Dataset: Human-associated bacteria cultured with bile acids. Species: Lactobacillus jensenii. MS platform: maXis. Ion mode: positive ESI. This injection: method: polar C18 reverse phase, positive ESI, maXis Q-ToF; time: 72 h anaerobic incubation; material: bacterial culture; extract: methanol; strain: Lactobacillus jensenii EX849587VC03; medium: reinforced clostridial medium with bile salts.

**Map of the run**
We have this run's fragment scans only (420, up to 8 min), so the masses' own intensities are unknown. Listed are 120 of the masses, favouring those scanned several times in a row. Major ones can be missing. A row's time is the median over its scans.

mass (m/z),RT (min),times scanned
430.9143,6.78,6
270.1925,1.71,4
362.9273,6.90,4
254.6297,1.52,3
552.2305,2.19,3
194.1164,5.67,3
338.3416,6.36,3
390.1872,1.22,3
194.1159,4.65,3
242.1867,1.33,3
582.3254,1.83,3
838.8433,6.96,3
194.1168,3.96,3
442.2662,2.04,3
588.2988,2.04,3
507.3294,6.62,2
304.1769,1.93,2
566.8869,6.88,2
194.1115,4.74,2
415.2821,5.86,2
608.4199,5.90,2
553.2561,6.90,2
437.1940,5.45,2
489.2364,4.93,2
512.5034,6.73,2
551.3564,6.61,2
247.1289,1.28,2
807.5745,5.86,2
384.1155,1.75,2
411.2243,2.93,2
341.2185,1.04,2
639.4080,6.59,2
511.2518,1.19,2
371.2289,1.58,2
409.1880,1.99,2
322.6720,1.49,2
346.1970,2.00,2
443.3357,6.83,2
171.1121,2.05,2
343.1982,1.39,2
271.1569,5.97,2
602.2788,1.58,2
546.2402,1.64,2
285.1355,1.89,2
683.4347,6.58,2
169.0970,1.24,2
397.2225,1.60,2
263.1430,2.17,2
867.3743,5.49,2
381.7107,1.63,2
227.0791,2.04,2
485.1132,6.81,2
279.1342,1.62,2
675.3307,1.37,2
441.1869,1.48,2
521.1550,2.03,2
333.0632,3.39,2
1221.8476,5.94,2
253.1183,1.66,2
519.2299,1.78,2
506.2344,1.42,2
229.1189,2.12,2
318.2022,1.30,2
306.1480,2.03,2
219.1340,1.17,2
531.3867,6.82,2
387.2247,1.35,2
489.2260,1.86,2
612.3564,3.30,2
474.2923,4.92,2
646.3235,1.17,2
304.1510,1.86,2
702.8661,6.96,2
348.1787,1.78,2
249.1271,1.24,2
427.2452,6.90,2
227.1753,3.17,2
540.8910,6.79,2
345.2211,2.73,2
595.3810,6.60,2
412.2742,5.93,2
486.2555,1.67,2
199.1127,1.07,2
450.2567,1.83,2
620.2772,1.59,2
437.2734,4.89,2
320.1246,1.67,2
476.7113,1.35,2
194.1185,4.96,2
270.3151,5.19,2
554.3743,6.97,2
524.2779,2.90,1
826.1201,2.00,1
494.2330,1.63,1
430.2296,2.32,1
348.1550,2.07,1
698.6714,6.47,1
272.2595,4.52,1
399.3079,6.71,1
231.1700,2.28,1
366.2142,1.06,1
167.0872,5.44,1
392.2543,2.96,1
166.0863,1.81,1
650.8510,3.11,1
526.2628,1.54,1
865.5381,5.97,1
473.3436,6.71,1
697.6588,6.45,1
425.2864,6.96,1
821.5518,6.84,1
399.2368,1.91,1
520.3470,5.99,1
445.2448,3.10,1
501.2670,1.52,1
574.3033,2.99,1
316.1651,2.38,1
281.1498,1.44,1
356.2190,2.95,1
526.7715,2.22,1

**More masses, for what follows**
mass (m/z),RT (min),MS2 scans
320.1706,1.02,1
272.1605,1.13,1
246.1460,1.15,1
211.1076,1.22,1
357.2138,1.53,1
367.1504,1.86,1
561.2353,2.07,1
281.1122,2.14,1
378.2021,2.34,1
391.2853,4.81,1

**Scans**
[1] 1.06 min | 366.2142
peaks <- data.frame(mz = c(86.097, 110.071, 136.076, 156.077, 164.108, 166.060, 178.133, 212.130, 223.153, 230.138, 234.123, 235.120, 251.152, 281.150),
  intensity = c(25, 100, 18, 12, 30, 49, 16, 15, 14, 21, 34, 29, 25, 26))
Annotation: [M+H]+ of C17H27N5O4; a weak lead is CCC(C)C(N)C(=O)NC(Cc1cnc[nH]1)C(=O)N1CCCC1C(=O)O or something close to it. Confidence 0.52.
Annotated peaks:
- 86.097 C5H12N+
- 110.071 C5H8N3+
- 136.076 C8H10NO+
- 156.077 C6H10N3O2+
- 164.108 C10H14NO+
- 178.133 C10H16N3+
- 212.130 C14H16N2+•
- 230.138 C11H20NO4+
- 234.123 C12H16N3O2+
- 235.120 C11H15N4O2+
- 281.150 C14H21N2O4+ (loss of C3H7N3)

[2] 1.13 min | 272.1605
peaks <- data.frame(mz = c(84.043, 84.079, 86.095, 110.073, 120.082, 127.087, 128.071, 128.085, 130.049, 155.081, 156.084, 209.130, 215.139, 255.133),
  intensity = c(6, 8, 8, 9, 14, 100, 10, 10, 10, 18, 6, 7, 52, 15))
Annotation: [M+H]+ of C12H21N3O4; a weak lead is Gly-Pro-Val, CC(C)C(NC(=O)C1CCCN1C(=O)CN)C(=O)O or something close to it. Confidence 0.64.
Annotated peaks:
- 120.082 C8H10N+
- 127.087 C6H11N2O+
- 128.071 C6H10NO2+
- 130.049 C5H8NO3+
- 155.081 C7H11N2O2+
- 209.130 C11H17N2O2+ (loss of CH5NO2)
- 215.139 C10H19N2O3+ (loss of C2H3NO)
- 255.133 C12H19N2O4+ (loss of NH3)

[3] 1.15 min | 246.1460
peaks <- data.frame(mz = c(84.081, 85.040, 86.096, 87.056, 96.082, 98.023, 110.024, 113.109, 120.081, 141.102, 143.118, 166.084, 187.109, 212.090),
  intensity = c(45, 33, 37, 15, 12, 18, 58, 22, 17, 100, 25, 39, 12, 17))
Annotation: [M+H]+ of C10H19N3O4; a weak lead is Asn-Leu, CC(C)CC(NC(=O)C(N)CC(N)=O)C(=O)O or something close to it. Confidence 0.51. Likely class: Carboxylic acids and derivatives.
Annotated peaks:
- 84.081 C5H10N+
- 85.040 C3H5N2O+
- 86.096 C5H12N+
- 87.056 C3H7N2O+
- 98.023 C4H4NO2+
- 110.024 C5H4NO2+
- 120.081 C8H10N+
- 141.102 C7H13N2O+
- 143.118 C7H15N2O+
Ranked candidates for C10H19N3O4 [M+H]+:
- Asn-Leu, CC(C)CC(NC(=O)C(N)CC(N)=O)C(=O)O 0.32
- not listed 0.68

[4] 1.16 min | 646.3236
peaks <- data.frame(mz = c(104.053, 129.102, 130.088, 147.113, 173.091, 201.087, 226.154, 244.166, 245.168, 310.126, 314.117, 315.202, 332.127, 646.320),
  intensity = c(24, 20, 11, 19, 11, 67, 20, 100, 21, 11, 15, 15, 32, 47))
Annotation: [M+H]+ of C27H47N7O9S; probably CSCCC(NC(=O)C(C)NC(=O)C(N)CCC(=O)O)C(=O)NC(C)C(=O)N1CCCC1C(=O)NC(CCCCN)C(=O)O or a near isomer. Confidence 0.70.
Annotated peaks:
- 104.053 C4H10NS+
- 129.102 C6H13N2O+
- 147.113 C6H15N2O2+
- 244.166 C11H22N3O3+
- 315.202 C14H27N4O4+
- 646.320 C27H48N7O9S+ precursor

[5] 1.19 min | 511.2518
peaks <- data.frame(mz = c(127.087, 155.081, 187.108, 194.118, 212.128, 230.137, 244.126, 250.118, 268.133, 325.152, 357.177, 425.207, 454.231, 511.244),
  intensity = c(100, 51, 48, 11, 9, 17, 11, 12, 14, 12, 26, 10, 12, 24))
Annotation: [M+H]+ of C22H34N6O8; a weak lead is CC(NC(=O)C1CCCN1C(=O)CNC(=O)C1CC(O)CN1C(=O)C1CCCN1C(=O)CN)C(=O)O or something close to it. Confidence 0.68.
Annotated peaks:
- 127.087 C6H11N2O+
- 155.081 C7H11N2O2+
- 187.108 C8H15N2O3+
- 194.118 C11H16NO2+
- 212.128 C11H18NO3+
- 244.126 C5H18N5O6+
- 250.118 C12H16N3O3+
- 268.133 C17H18NO2+
- 357.177 C15H25N4O6+
- 454.231 C20H32N5O7+ (loss of C2H3NO)

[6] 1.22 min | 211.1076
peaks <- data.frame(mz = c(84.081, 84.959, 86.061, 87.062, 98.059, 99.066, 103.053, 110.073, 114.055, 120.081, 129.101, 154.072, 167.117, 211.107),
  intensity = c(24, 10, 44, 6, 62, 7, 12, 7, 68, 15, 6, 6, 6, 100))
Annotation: [M+H]+ of C10H14N2O3; a weak lead is Cyclic-Pro-hyp, O=C1C2CC(O)CN2C(=O)C2CCCN12 or something close to it. Confidence 0.60.
Annotated peaks:
- 84.081 C5H10N+
- 86.061 C4H8NO+
- 98.059 C5H8NO+
- 103.053 C8H7+
- 114.055 C5H8NO2+ (loss of C5H7NO)
- 120.081 C8H10N+ (loss of C2H5NO3)
- 129.101 C6H13N2O+ (loss of C4H2O2)
- 167.117 C9H15N2O+ (loss of CO2)
- 211.107 C10H15N2O3+ precursor

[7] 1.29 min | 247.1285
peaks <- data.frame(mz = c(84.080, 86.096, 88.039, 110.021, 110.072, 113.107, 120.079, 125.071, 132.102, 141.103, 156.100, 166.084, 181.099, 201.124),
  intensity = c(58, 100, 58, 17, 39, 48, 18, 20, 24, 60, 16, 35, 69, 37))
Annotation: [M+H]+ of C10H18N2O5; probably aspartylleucine, CC(C)CC(NC(=O)C(N)CC(=O)O)C(=O)O or a near isomer. Confidence 0.78.
Annotated peaks:
- 84.080 C5H10N+
- 86.096 C5H12N+
- 88.039 C3H6NO2+
- 113.107 C6H13N2+
- 125.071 C6H9N2O+
- 132.102 C6H14NO2+
- 141.103 C7H13N2O+
- 201.124 C9H17N2O3+ (loss of CH2O2)
Ranked candidates for C10H18N2O5 [M+H]+:
- aspartylleucine, CC(C)CC(NC(=O)C(N)CC(=O)O)C(=O)O 0.36
- Asp-Ile, CCC(C)C(NC(=O)C(N)CC(=O)O)C(=O)O 0.04
- not listed 0.60

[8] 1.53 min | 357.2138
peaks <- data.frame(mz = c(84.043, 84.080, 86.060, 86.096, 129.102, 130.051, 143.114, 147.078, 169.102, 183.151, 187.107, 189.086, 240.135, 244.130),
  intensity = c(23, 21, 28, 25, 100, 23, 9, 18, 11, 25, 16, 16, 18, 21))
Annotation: [M+H]+ of C16H28N4O5; a weak lead is Ile-Pro-Gln, CCC(C)C(N)C(=O)N1CCCC1C(=O)NC(CCC(N)=O)C(=O)O or something close to it. This scan alone may not settle the call. Confidence 0.52.
Annotated peaks:
- 84.043 C4H6NO+
- 84.080 C5H10N+
- 86.060 C4H8NO+
- 86.096 C5H12N+
- 129.102 C6H13N2O+
- 187.107 C8H15N2O3+
- 189.086 C7H13N2O4+
- 244.130 C10H18N3O4+
Ranked candidates for C16H28N4O5 [M+H]+:
- Ile-Pro-Gln, CCC(C)C(N)C(=O)N1CCCC1C(=O)NC(CCC(N)=O)C(=O)O 0.35
- Leu-Pro-Gln, CC(C)CC(N)C(=O)N1CCCC1C(=O)NC(CCC(N)=O)C(=O)O 0.18
- not listed 0.47

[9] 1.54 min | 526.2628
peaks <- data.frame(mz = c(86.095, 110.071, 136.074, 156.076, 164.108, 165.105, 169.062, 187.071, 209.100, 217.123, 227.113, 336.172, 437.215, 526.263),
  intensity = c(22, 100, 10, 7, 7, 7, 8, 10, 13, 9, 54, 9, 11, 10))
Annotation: [M+H]+ of C22H35N7O8; a weak lead is CC(C)CC(NC(=O)CNC(=O)C(N)CCC(=O)O)C(=O)NC(Cc1cnc[nH]1)C(=O)NC(C)C(=O)O or something close to it. Confidence 0.50. Likely class: Polypeptides.
Annotated peaks:
- 110.071 C5H8N3+
- 156.076 C6H10N3O2+
- 164.108 C10H14NO+
- 187.071 C7H11N2O4+
- 217.123 C14H17O2+
- 336.172 C20H22N3O2+
- 437.215 C19H29N6O6+ (loss of C3H7NO2)
- 526.263 C22H36N7O8+ precursor
Ranked candidates for C22H35N7O8 [M+H]+:
- CC(C)CC(NC(=O)CNC(=O)C(N)CCC(=O)O)C(=O)NC(Cc1cnc[nH]1)C(=O)NC(C)C(=O)O 0.12
- not listed 0.88

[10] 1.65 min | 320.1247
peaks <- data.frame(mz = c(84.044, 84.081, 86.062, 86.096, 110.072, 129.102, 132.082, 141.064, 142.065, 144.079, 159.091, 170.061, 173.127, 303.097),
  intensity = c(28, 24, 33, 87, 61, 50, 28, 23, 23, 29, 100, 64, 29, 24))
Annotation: [M+H]+ of C15H17N3O5; probably Tryptophyl-Aspartate, NC(Cc1c[nH]c2ccccc12)C(=O)NC(CC(=O)O)C(=O)O or a near isomer. Confidence 0.74.
Annotated peaks:
- 84.044 C4H6NO+
- 84.081 C5H10N+
- 86.096 C5H12N+
- 129.102 C6H13N2O+
- 142.065 C10H8N+
- 159.091 C10H11N2+
- 170.061 C11H8NO+
- 303.097 C15H15N2O5+ (loss of NH3)

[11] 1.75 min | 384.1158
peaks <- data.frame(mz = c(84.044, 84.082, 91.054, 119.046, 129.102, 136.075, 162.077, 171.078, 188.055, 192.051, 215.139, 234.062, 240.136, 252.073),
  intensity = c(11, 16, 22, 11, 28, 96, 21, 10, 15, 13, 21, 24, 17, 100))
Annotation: Likely S-N6-succinyladenosine, O=C(O)CC(Nc1ncnc2c1ncn2C1OC(CO)C(O)C1O)C(=O)O (C14H17N5O8, [M+H]+). Confidence 0.78.
Annotated peaks:
- 84.044 C4H6NO+
- 91.054 C7H7+
- 129.102 C6H13N2O+
- 136.075 C8H10NO+
- 188.055 C7H10NO5+
- 252.073 C9H10N5O4+
Ranked candidates for C14H17N5O8 [M+H]+:
- S-N6-succinyladenosine, O=C(O)CC(Nc1ncnc2c1ncn2C1OC(CO)C(O)C1O)C(=O)O 0.78
- not listed 0.22

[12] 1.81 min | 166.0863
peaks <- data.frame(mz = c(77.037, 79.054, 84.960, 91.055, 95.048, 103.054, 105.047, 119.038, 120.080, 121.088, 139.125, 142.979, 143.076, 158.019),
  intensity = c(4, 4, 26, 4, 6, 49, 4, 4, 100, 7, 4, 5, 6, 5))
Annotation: Likely Phenylalanine, NC(Cc1ccccc1)C(=O)O (C9H11NO2, [M+H]+). This scan alone may not settle the call. Confidence 0.85.
Annotated peaks:
- 91.055 C7H7+ benzyl/tropylium
- 103.054 C8H7+ (loss of CH5NO2)
- 120.080 C8H10N+ phenylalanine immonium
Ranked candidates for C9H11NO2 [M+H]+:
- Phenylalanine, NC(Cc1ccccc1)C(=O)O 0.85
- not listed 0.15

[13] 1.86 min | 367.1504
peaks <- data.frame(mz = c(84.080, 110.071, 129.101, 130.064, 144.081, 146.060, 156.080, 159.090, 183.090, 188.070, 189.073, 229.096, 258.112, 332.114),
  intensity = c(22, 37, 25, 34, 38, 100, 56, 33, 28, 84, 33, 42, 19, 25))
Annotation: Tentatively 1-beta-D-Glucopyranosyl-L-tryptophan, NC(Cc1cn(C2OC(CO)C(O)C(O)C2O)c2ccccc12)C(=O)O (C17H22N2O7, [M+H]+). Confidence 0.67.
Annotated peaks:
- 84.080 C5H10N+
- 130.064 C9H8N+
- 144.081 C10H10N+
- 146.060 C9H8NO+
- 156.080 C11H10N+
- 183.090 C9H13NO3+•
- 188.070 C11H10NO2+
- 229.096 C13H13N2O2+
- 258.112 C15H16NO3+
- 332.114 C17H18NO6+ (loss of H2O + NH3)
Ranked candidates for C17H22N2O7 [M+H]+:
- 1-beta-D-Glucopyranosyl-L-tryptophan, NC(Cc1cn(C2OC(CO)C(O)C(O)C2O)c2ccccc12)C(=O)O 0.67
- Tryptophan 2-C-mannoside, NC(Cc1c(C2OC(CO)C(O)C(O)C2O)[nH]c2ccccc12)C(=O)O 0.09
- not listed 0.24

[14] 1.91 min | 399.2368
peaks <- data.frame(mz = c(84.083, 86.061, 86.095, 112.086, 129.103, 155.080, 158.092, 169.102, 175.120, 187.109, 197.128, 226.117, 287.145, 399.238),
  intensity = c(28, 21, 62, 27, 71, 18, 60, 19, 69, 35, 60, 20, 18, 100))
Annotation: [M+H]+ of C17H30N6O5; a weak lead is Pyroglutamylisoleucylarginine, CCC(C)C(NC(=O)C1CCC(=O)N1)C(=O)NC(CCCN=C(N)N)C(=O)O or something close to it. This scan alone may not settle the call. Confidence 0.53.
Annotated peaks:
- 86.095 C5H12N+
- 112.086 C5H10N3+
- 129.103 C6H13N2O+
- 155.080 C5H9N5O+•
- 158.092 C6H12N3O2+
- 187.109 C11H13N3+•
- 197.128 C10H17N2O2+
- 287.145 C10H19N6O4+
- 399.238 C17H31N6O5+ precursor
Ranked candidates for C17H30N6O5 [M+H]+:
- Pyroglutamylisoleucylarginine, CCC(C)C(NC(=O)C1CCC(=O)N1)C(=O)NC(CCCN=C(N)N)C(=O)O 0.12
- CC(C)CC(NC(=O)C1CCC(=O)N1)C(=O)NC(CCCN=C(N)N)C(=O)O 0.08
- not listed 0.80

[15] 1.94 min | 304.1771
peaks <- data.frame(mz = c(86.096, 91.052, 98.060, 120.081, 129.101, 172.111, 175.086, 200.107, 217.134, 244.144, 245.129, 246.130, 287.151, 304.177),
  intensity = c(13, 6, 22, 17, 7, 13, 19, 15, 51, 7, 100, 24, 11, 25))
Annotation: [M+H]+ of C15H21N5O2; probably N=C(N)NCCCC1NC(=O)C(Cc2ccccc2)NC1=O or a near isomer. Confidence 0.73.
Annotated peaks:
- 86.096 C5H12N+
- 98.060 C5H8NO+
- 120.081 C8H10N+
- 172.111 C12H14N+
- 175.086 C10H11N2O+
- 200.107 C13H14NO+
- 217.134 C13H17N2O+ (loss of C2H5N3O)
- 244.144 C14H18N3O+ (loss of CH4N2O)
- 245.129 C14H17N2O2+ (loss of CH5N3)
- 287.151 C15H19N4O2+ (loss of NH3)
- 304.177 C15H22N5O2+ precursor

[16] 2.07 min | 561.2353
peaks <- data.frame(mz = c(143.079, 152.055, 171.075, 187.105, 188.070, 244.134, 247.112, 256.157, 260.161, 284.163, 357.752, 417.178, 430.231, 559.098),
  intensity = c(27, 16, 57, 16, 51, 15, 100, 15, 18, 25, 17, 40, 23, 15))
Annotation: [M+NH4]+ of C23H34N3O10P; a weak lead is phosphoramidon, CC(C)CC(NP(=O)(O)OC1OC(C)C(O)C(O)C1O)C(=O)NC(Cc1c[nH]c2ccccc12)C(=O)O or something close to it. This scan alone may not settle the call. Confidence 0.62.
Annotated peaks:
- 152.055 C4H10NO5+
- 188.070 C11H10NO2+
- 244.134 C15H18NO2+
- 260.161 C11H22N3O4+
- 284.163 C11H27NO5P+
Ranked candidates for C23H34N3O10P [M+NH4]+:
- phosphoramidon, CC(C)CC(NP(=O)(O)OC1OC(C)C(O)C(O)C1O)C(=O)NC(Cc1c[nH]c2ccccc12)C(=O)O 0.35
- not listed 0.65

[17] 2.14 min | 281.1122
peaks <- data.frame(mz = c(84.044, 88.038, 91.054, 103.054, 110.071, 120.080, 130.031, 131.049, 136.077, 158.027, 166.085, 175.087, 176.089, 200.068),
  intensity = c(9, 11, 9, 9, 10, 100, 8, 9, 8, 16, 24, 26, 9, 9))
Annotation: [M+H]+ of C13H16N2O5; a weak lead is Asp-Phe, NC(CC(=O)O)C(=O)NC(Cc1ccccc1)C(=O)O or something close to it. Confidence 0.56.
Annotated peaks:
- 84.044 C4H6NO+
- 91.054 C7H7+
- 103.054 C8H7+
- 120.080 C8H10N+
- 131.049 C9H7O+
- 136.077 C8H10NO+
- 175.087 C10H11N2O+

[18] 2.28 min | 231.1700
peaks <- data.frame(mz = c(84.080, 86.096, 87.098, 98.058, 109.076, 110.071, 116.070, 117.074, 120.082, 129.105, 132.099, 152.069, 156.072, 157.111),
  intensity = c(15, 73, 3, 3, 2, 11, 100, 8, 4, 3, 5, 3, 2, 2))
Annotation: [M+H]+ of C11H22N2O3; a weak lead is H-Ile-Val-OH, CCC(C)C(N)C(=O)NC(C(=O)O)C(C)C or something close to it. This scan alone may not settle the call. Confidence 0.55.
Annotated peaks:
- 84.080 C5H10N+
- 86.096 C5H12N+
- 116.070 C5H10NO2+
Ranked candidates for C11H22N2O3 [M+H]+:
- H-Ile-Val-OH, CCC(C)C(N)C(=O)NC(C(=O)O)C(C)C 0.10
- Leucylvaline, CC(C)CC(N)C(=O)NC(C(=O)O)C(C)C 0.08
- not listed 0.82

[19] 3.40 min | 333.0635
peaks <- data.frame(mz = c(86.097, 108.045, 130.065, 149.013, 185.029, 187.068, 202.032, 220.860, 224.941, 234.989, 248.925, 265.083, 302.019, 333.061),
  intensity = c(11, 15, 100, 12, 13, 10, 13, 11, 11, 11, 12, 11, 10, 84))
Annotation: [M+Na]+ of C12H14N4O4S; a weak lead is Sulfadimethoxine, COc1cc(NS(=O)(=O)c2ccc(N)cc2)nc(OC)n1 or something close to it. This ion alone may not settle the call. Confidence 0.67.
Annotated peaks:
- 108.045 C6H6NO+
- 130.065 C9H8N+
- 202.032 C11H8NOS+
- 234.989 C6H4N4NaO3S+ (loss of C6H10O)
- 302.019 C11H9N3NaO4S+ (loss of CH5N)
- 333.061 C12H14N4NaO4S+ precursor

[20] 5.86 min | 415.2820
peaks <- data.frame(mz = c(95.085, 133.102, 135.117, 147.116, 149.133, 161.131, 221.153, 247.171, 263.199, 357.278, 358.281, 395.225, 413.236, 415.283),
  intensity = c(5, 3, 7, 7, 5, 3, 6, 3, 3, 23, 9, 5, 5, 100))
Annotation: ChenoDeoxyCholic acid, CC(CCC(=O)O)C1CCC2C3C(O)CC4CC(O)CCC4(C)C3CCC12C or a close isomer (C24H40O4, [M+Na]+). Confidence 0.92. Likely class: Steroids and steroid derivatives.
Annotated peaks:
- 95.085 C7H11+
- 133.102 C10H13+
- 135.117 C10H15+
- 147.116 C11H15+
- 149.133 C11H17+
- 415.283 C24H40NaO4+ precursor

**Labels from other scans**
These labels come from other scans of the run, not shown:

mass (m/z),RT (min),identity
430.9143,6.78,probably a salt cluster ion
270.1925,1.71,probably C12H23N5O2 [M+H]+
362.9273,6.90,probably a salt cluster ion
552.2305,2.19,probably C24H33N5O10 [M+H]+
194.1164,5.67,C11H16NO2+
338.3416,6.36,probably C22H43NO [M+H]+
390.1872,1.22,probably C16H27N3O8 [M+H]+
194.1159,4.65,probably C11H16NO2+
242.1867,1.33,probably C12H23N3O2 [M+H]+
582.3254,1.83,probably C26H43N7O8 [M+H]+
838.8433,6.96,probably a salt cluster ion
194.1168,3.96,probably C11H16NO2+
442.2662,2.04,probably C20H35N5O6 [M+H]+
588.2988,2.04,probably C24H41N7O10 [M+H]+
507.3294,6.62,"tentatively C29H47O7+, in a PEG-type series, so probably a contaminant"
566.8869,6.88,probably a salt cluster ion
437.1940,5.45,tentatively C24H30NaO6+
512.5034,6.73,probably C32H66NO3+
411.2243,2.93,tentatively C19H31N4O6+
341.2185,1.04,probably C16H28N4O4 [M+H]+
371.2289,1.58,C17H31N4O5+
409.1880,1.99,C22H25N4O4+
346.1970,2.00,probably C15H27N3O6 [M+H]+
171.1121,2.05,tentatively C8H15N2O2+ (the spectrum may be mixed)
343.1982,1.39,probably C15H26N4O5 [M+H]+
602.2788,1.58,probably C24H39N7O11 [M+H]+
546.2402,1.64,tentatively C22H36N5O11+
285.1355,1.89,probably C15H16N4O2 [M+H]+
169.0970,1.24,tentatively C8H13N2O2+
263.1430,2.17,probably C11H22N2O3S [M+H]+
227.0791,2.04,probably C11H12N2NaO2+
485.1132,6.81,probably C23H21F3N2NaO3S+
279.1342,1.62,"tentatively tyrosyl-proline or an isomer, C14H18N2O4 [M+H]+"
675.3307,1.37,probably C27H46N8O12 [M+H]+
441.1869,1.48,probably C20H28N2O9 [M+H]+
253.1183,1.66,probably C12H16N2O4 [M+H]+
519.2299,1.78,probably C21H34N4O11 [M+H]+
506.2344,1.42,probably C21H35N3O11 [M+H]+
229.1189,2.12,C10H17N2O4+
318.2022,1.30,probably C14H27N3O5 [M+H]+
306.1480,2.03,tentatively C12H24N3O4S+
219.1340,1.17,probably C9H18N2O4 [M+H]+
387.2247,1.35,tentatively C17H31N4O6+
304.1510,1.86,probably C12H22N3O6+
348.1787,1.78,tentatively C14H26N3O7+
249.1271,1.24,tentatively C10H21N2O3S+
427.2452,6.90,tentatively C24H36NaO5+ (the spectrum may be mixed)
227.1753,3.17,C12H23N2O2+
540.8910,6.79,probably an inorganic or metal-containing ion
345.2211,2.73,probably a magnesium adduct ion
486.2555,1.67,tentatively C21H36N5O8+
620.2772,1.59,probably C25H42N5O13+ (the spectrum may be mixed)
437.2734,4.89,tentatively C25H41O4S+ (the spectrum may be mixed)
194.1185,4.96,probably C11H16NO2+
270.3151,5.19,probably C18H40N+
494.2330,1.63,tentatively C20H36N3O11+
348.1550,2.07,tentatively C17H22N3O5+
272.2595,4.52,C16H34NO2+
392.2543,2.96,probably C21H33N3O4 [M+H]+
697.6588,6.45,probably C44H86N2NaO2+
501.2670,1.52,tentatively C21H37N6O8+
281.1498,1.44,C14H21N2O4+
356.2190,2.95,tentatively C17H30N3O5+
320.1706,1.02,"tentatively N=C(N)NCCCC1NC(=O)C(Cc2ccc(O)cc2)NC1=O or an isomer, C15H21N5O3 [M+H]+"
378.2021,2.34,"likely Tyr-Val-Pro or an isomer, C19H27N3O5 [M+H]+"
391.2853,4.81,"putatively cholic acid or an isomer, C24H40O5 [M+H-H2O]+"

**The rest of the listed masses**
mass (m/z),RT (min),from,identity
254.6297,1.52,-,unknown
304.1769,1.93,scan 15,"likely N=C(N)NCCCC1NC(=O)C(Cc2ccccc2)NC1=O or an isomer, C15H21N5O2 [M+H]+"
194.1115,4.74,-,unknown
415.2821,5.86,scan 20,"ChenoDeoxyCholic acid or an isomer, C24H40O4 [M+Na]+"
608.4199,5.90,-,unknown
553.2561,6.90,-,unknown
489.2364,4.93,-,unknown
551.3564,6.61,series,"likely an ethoxylated polymer, one of a series 44.026 Da apart in neutral mass"
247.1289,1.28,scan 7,"likely aspartylleucine or an isomer, C10H18N2O5 [M+H]+"
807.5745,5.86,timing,probably [2M+Na]+ of the molecule that gives 415.2821 (ChenoDeoxyCholic acid or an isomer)
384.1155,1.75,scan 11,"likely S-N6-succinyladenosine, C14H17N5O8 [M+H]+"
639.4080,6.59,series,"likely an ethoxylated polymer, one of a series 44.026 Da apart in neutral mass"
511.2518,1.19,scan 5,"tentatively CC(NC(=O)C1CCCN1C(=O)CNC(=O)C1CC(O)CN1C(=O)C1CCCN1C(=O)CN)C(=O)O or an isomer, C22H34N6O8 [M+H]+"
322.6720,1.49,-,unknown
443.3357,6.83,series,"likely an ethoxylated polymer, one of a series 44.026 Da apart in neutral mass"
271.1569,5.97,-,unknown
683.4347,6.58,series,"likely an ethoxylated polymer, one of a series 44.026 Da apart in neutral mass"
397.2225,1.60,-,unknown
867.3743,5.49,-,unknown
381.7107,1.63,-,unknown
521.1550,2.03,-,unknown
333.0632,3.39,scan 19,"tentatively Sulfadimethoxine or an isomer, C12H14N4O4S [M+Na]+, often an added standard"
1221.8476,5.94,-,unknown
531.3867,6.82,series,"likely an ethoxylated polymer, one of a series 44.026 Da apart in neutral mass"
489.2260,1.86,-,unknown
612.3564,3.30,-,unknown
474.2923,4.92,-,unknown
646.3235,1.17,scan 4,"likely CSCCC(NC(=O)C(C)NC(=O)C(N)CCC(=O)O)C(=O)NC(C)C(=O)N1CCCC1C(=O)NC(CCCCN)C(=O)O or an isomer, C27H47N7O9S [M+H]+"
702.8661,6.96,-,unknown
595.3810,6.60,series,"likely an ethoxylated polymer, one of a series 44.026 Da apart in neutral mass"
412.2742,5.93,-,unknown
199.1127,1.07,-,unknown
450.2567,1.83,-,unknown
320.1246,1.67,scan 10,"likely Tryptophyl-Aspartate or an isomer, C15H17N3O5 [M+H]+"
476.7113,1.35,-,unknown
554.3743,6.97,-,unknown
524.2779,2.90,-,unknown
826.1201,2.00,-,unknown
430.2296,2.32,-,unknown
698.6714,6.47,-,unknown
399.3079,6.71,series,"likely an ethoxylated polymer, one of a series 44.026 Da apart in neutral mass"
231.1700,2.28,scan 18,"tentatively H-Ile-Val-OH or an isomer, C11H22N2O3 [M+H]+"
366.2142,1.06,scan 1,"tentatively CCC(C)C(N)C(=O)NC(Cc1cnc[nH]1)C(=O)N1CCCC1C(=O)O or an isomer, C17H27N5O4 [M+H]+"
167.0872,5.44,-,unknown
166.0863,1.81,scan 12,"likely Phenylalanine, C9H11NO2 [M+H]+"
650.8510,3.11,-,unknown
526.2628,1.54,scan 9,"tentatively CC(C)CC(NC(=O)CNC(=O)C(N)CCC(=O)O)C(=O)NC(Cc1cnc[nH]1)C(=O)NC(C)C(=O)O or an isomer, C22H35N7O8 [M+H]+"
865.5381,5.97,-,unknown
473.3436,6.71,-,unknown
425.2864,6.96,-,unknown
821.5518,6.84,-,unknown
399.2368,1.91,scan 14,"tentatively Pyroglutamylisoleucylarginine or an isomer, C17H30N6O5 [M+H]+"
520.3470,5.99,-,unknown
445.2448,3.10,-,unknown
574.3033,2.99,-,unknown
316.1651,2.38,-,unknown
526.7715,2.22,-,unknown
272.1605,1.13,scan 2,"tentatively Gly-Pro-Val or an isomer, C12H21N3O4 [M+H]+"
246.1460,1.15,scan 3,"tentatively Asn-Leu or an isomer, C10H19N3O4 [M+H]+"
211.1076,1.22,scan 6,"tentatively Cyclic-Pro-hyp or an isomer, C10H14N2O3 [M+H]+"
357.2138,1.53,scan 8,"tentatively Ile-Pro-Gln or an isomer, C16H28N4O5 [M+H]+"
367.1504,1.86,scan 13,"tentatively 1-beta-D-Glucopyranosyl-L-tryptophan, C17H22N2O7 [M+H]+"
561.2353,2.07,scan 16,"tentatively phosphoramidon or an isomer, C23H34N3O10P [M+NH4]+"
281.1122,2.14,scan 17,"tentatively Asp-Phe or an isomer, C13H16N2O5 [M+H]+"

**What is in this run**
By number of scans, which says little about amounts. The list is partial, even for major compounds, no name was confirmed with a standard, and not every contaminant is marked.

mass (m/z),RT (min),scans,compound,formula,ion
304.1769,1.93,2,likely N=C(N)NCCCC1NC(=O)C(Cc2ccccc2)NC1=O or an isomer,C15H21N5O2,[M+H]+
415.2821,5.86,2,ChenoDeoxyCholic acid or an isomer,C24H40O4,[M+Na]+
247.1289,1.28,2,likely aspartylleucine or an isomer,C10H18N2O5,[M+H]+
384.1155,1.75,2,likely S-N6-succinyladenosine,C14H17N5O8,[M+H]+
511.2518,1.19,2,tentatively CC(NC(=O)C1CCCN1C(=O)CNC(=O)C1CC(O)CN1C(=O)C1CCCN1C(=O)CN)C(=O)O or an isomer,C22H34N6O8,[M+H]+
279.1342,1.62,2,tentatively tyrosyl-proline or an isomer,C14H18N2O4,[M+H]+
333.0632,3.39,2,"tentatively Sulfadimethoxine or an isomer, often an added standard",C12H14N4O4S,[M+Na]+
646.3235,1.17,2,likely CSCCC(NC(=O)C(C)NC(=O)C(N)CCC(=O)O)C(=O)NC(C)C(=O)N1CCCC1C(=O)NC(CCCCN)C(=O)O or an isomer,C27H47N7O9S,[M+H]+
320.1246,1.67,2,likely Tryptophyl-Aspartate or an isomer,C15H17N3O5,[M+H]+
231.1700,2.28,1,tentatively H-Ile-Val-OH or an isomer,C11H22N2O3,[M+H]+
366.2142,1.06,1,tentatively CCC(C)C(N)C(=O)NC(Cc1cnc[nH]1)C(=O)N1CCCC1C(=O)O or an isomer,C17H27N5O4,[M+H]+
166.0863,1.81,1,likely Phenylalanine,C9H11NO2,[M+H]+
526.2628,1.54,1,tentatively CC(C)CC(NC(=O)CNC(=O)C(N)CCC(=O)O)C(=O)NC(Cc1cnc[nH]1)C(=O)NC(C)C(=O)O or an isomer,C22H35N7O8,[M+H]+
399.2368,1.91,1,tentatively Pyroglutamylisoleucylarginine or an isomer,C17H30N6O5,[M+H]+
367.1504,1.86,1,tentatively 1-beta-D-Glucopyranosyl-L-tryptophan,C17H22N2O7,[M+H]+
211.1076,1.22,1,tentatively Cyclic-Pro-hyp or an isomer,C10H14N2O3,[M+H]+
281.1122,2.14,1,tentatively Asp-Phe or an isomer,C13H16N2O5,[M+H]+
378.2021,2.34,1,likely Tyr-Val-Pro or an isomer,C19H27N3O5,[M+H]+
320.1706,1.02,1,tentatively N=C(N)NCCCC1NC(=O)C(Cc2ccc(O)cc2)NC1=O or an isomer,C15H21N5O3,[M+H]+
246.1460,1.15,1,tentatively Asn-Leu or an isomer,C10H19N3O4,[M+H]+
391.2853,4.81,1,putatively cholic acid or an isomer,C24H40O5,[M+H-H2O]+
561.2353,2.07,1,tentatively phosphoramidon or an isomer,C23H34N3O10P,[M+NH4]+
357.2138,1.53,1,tentatively Ile-Pro-Gln or an isomer,C16H28N4O5,[M+H]+
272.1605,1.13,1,tentatively Gly-Pro-Val or an isomer,C12H21N3O4,[M+H]+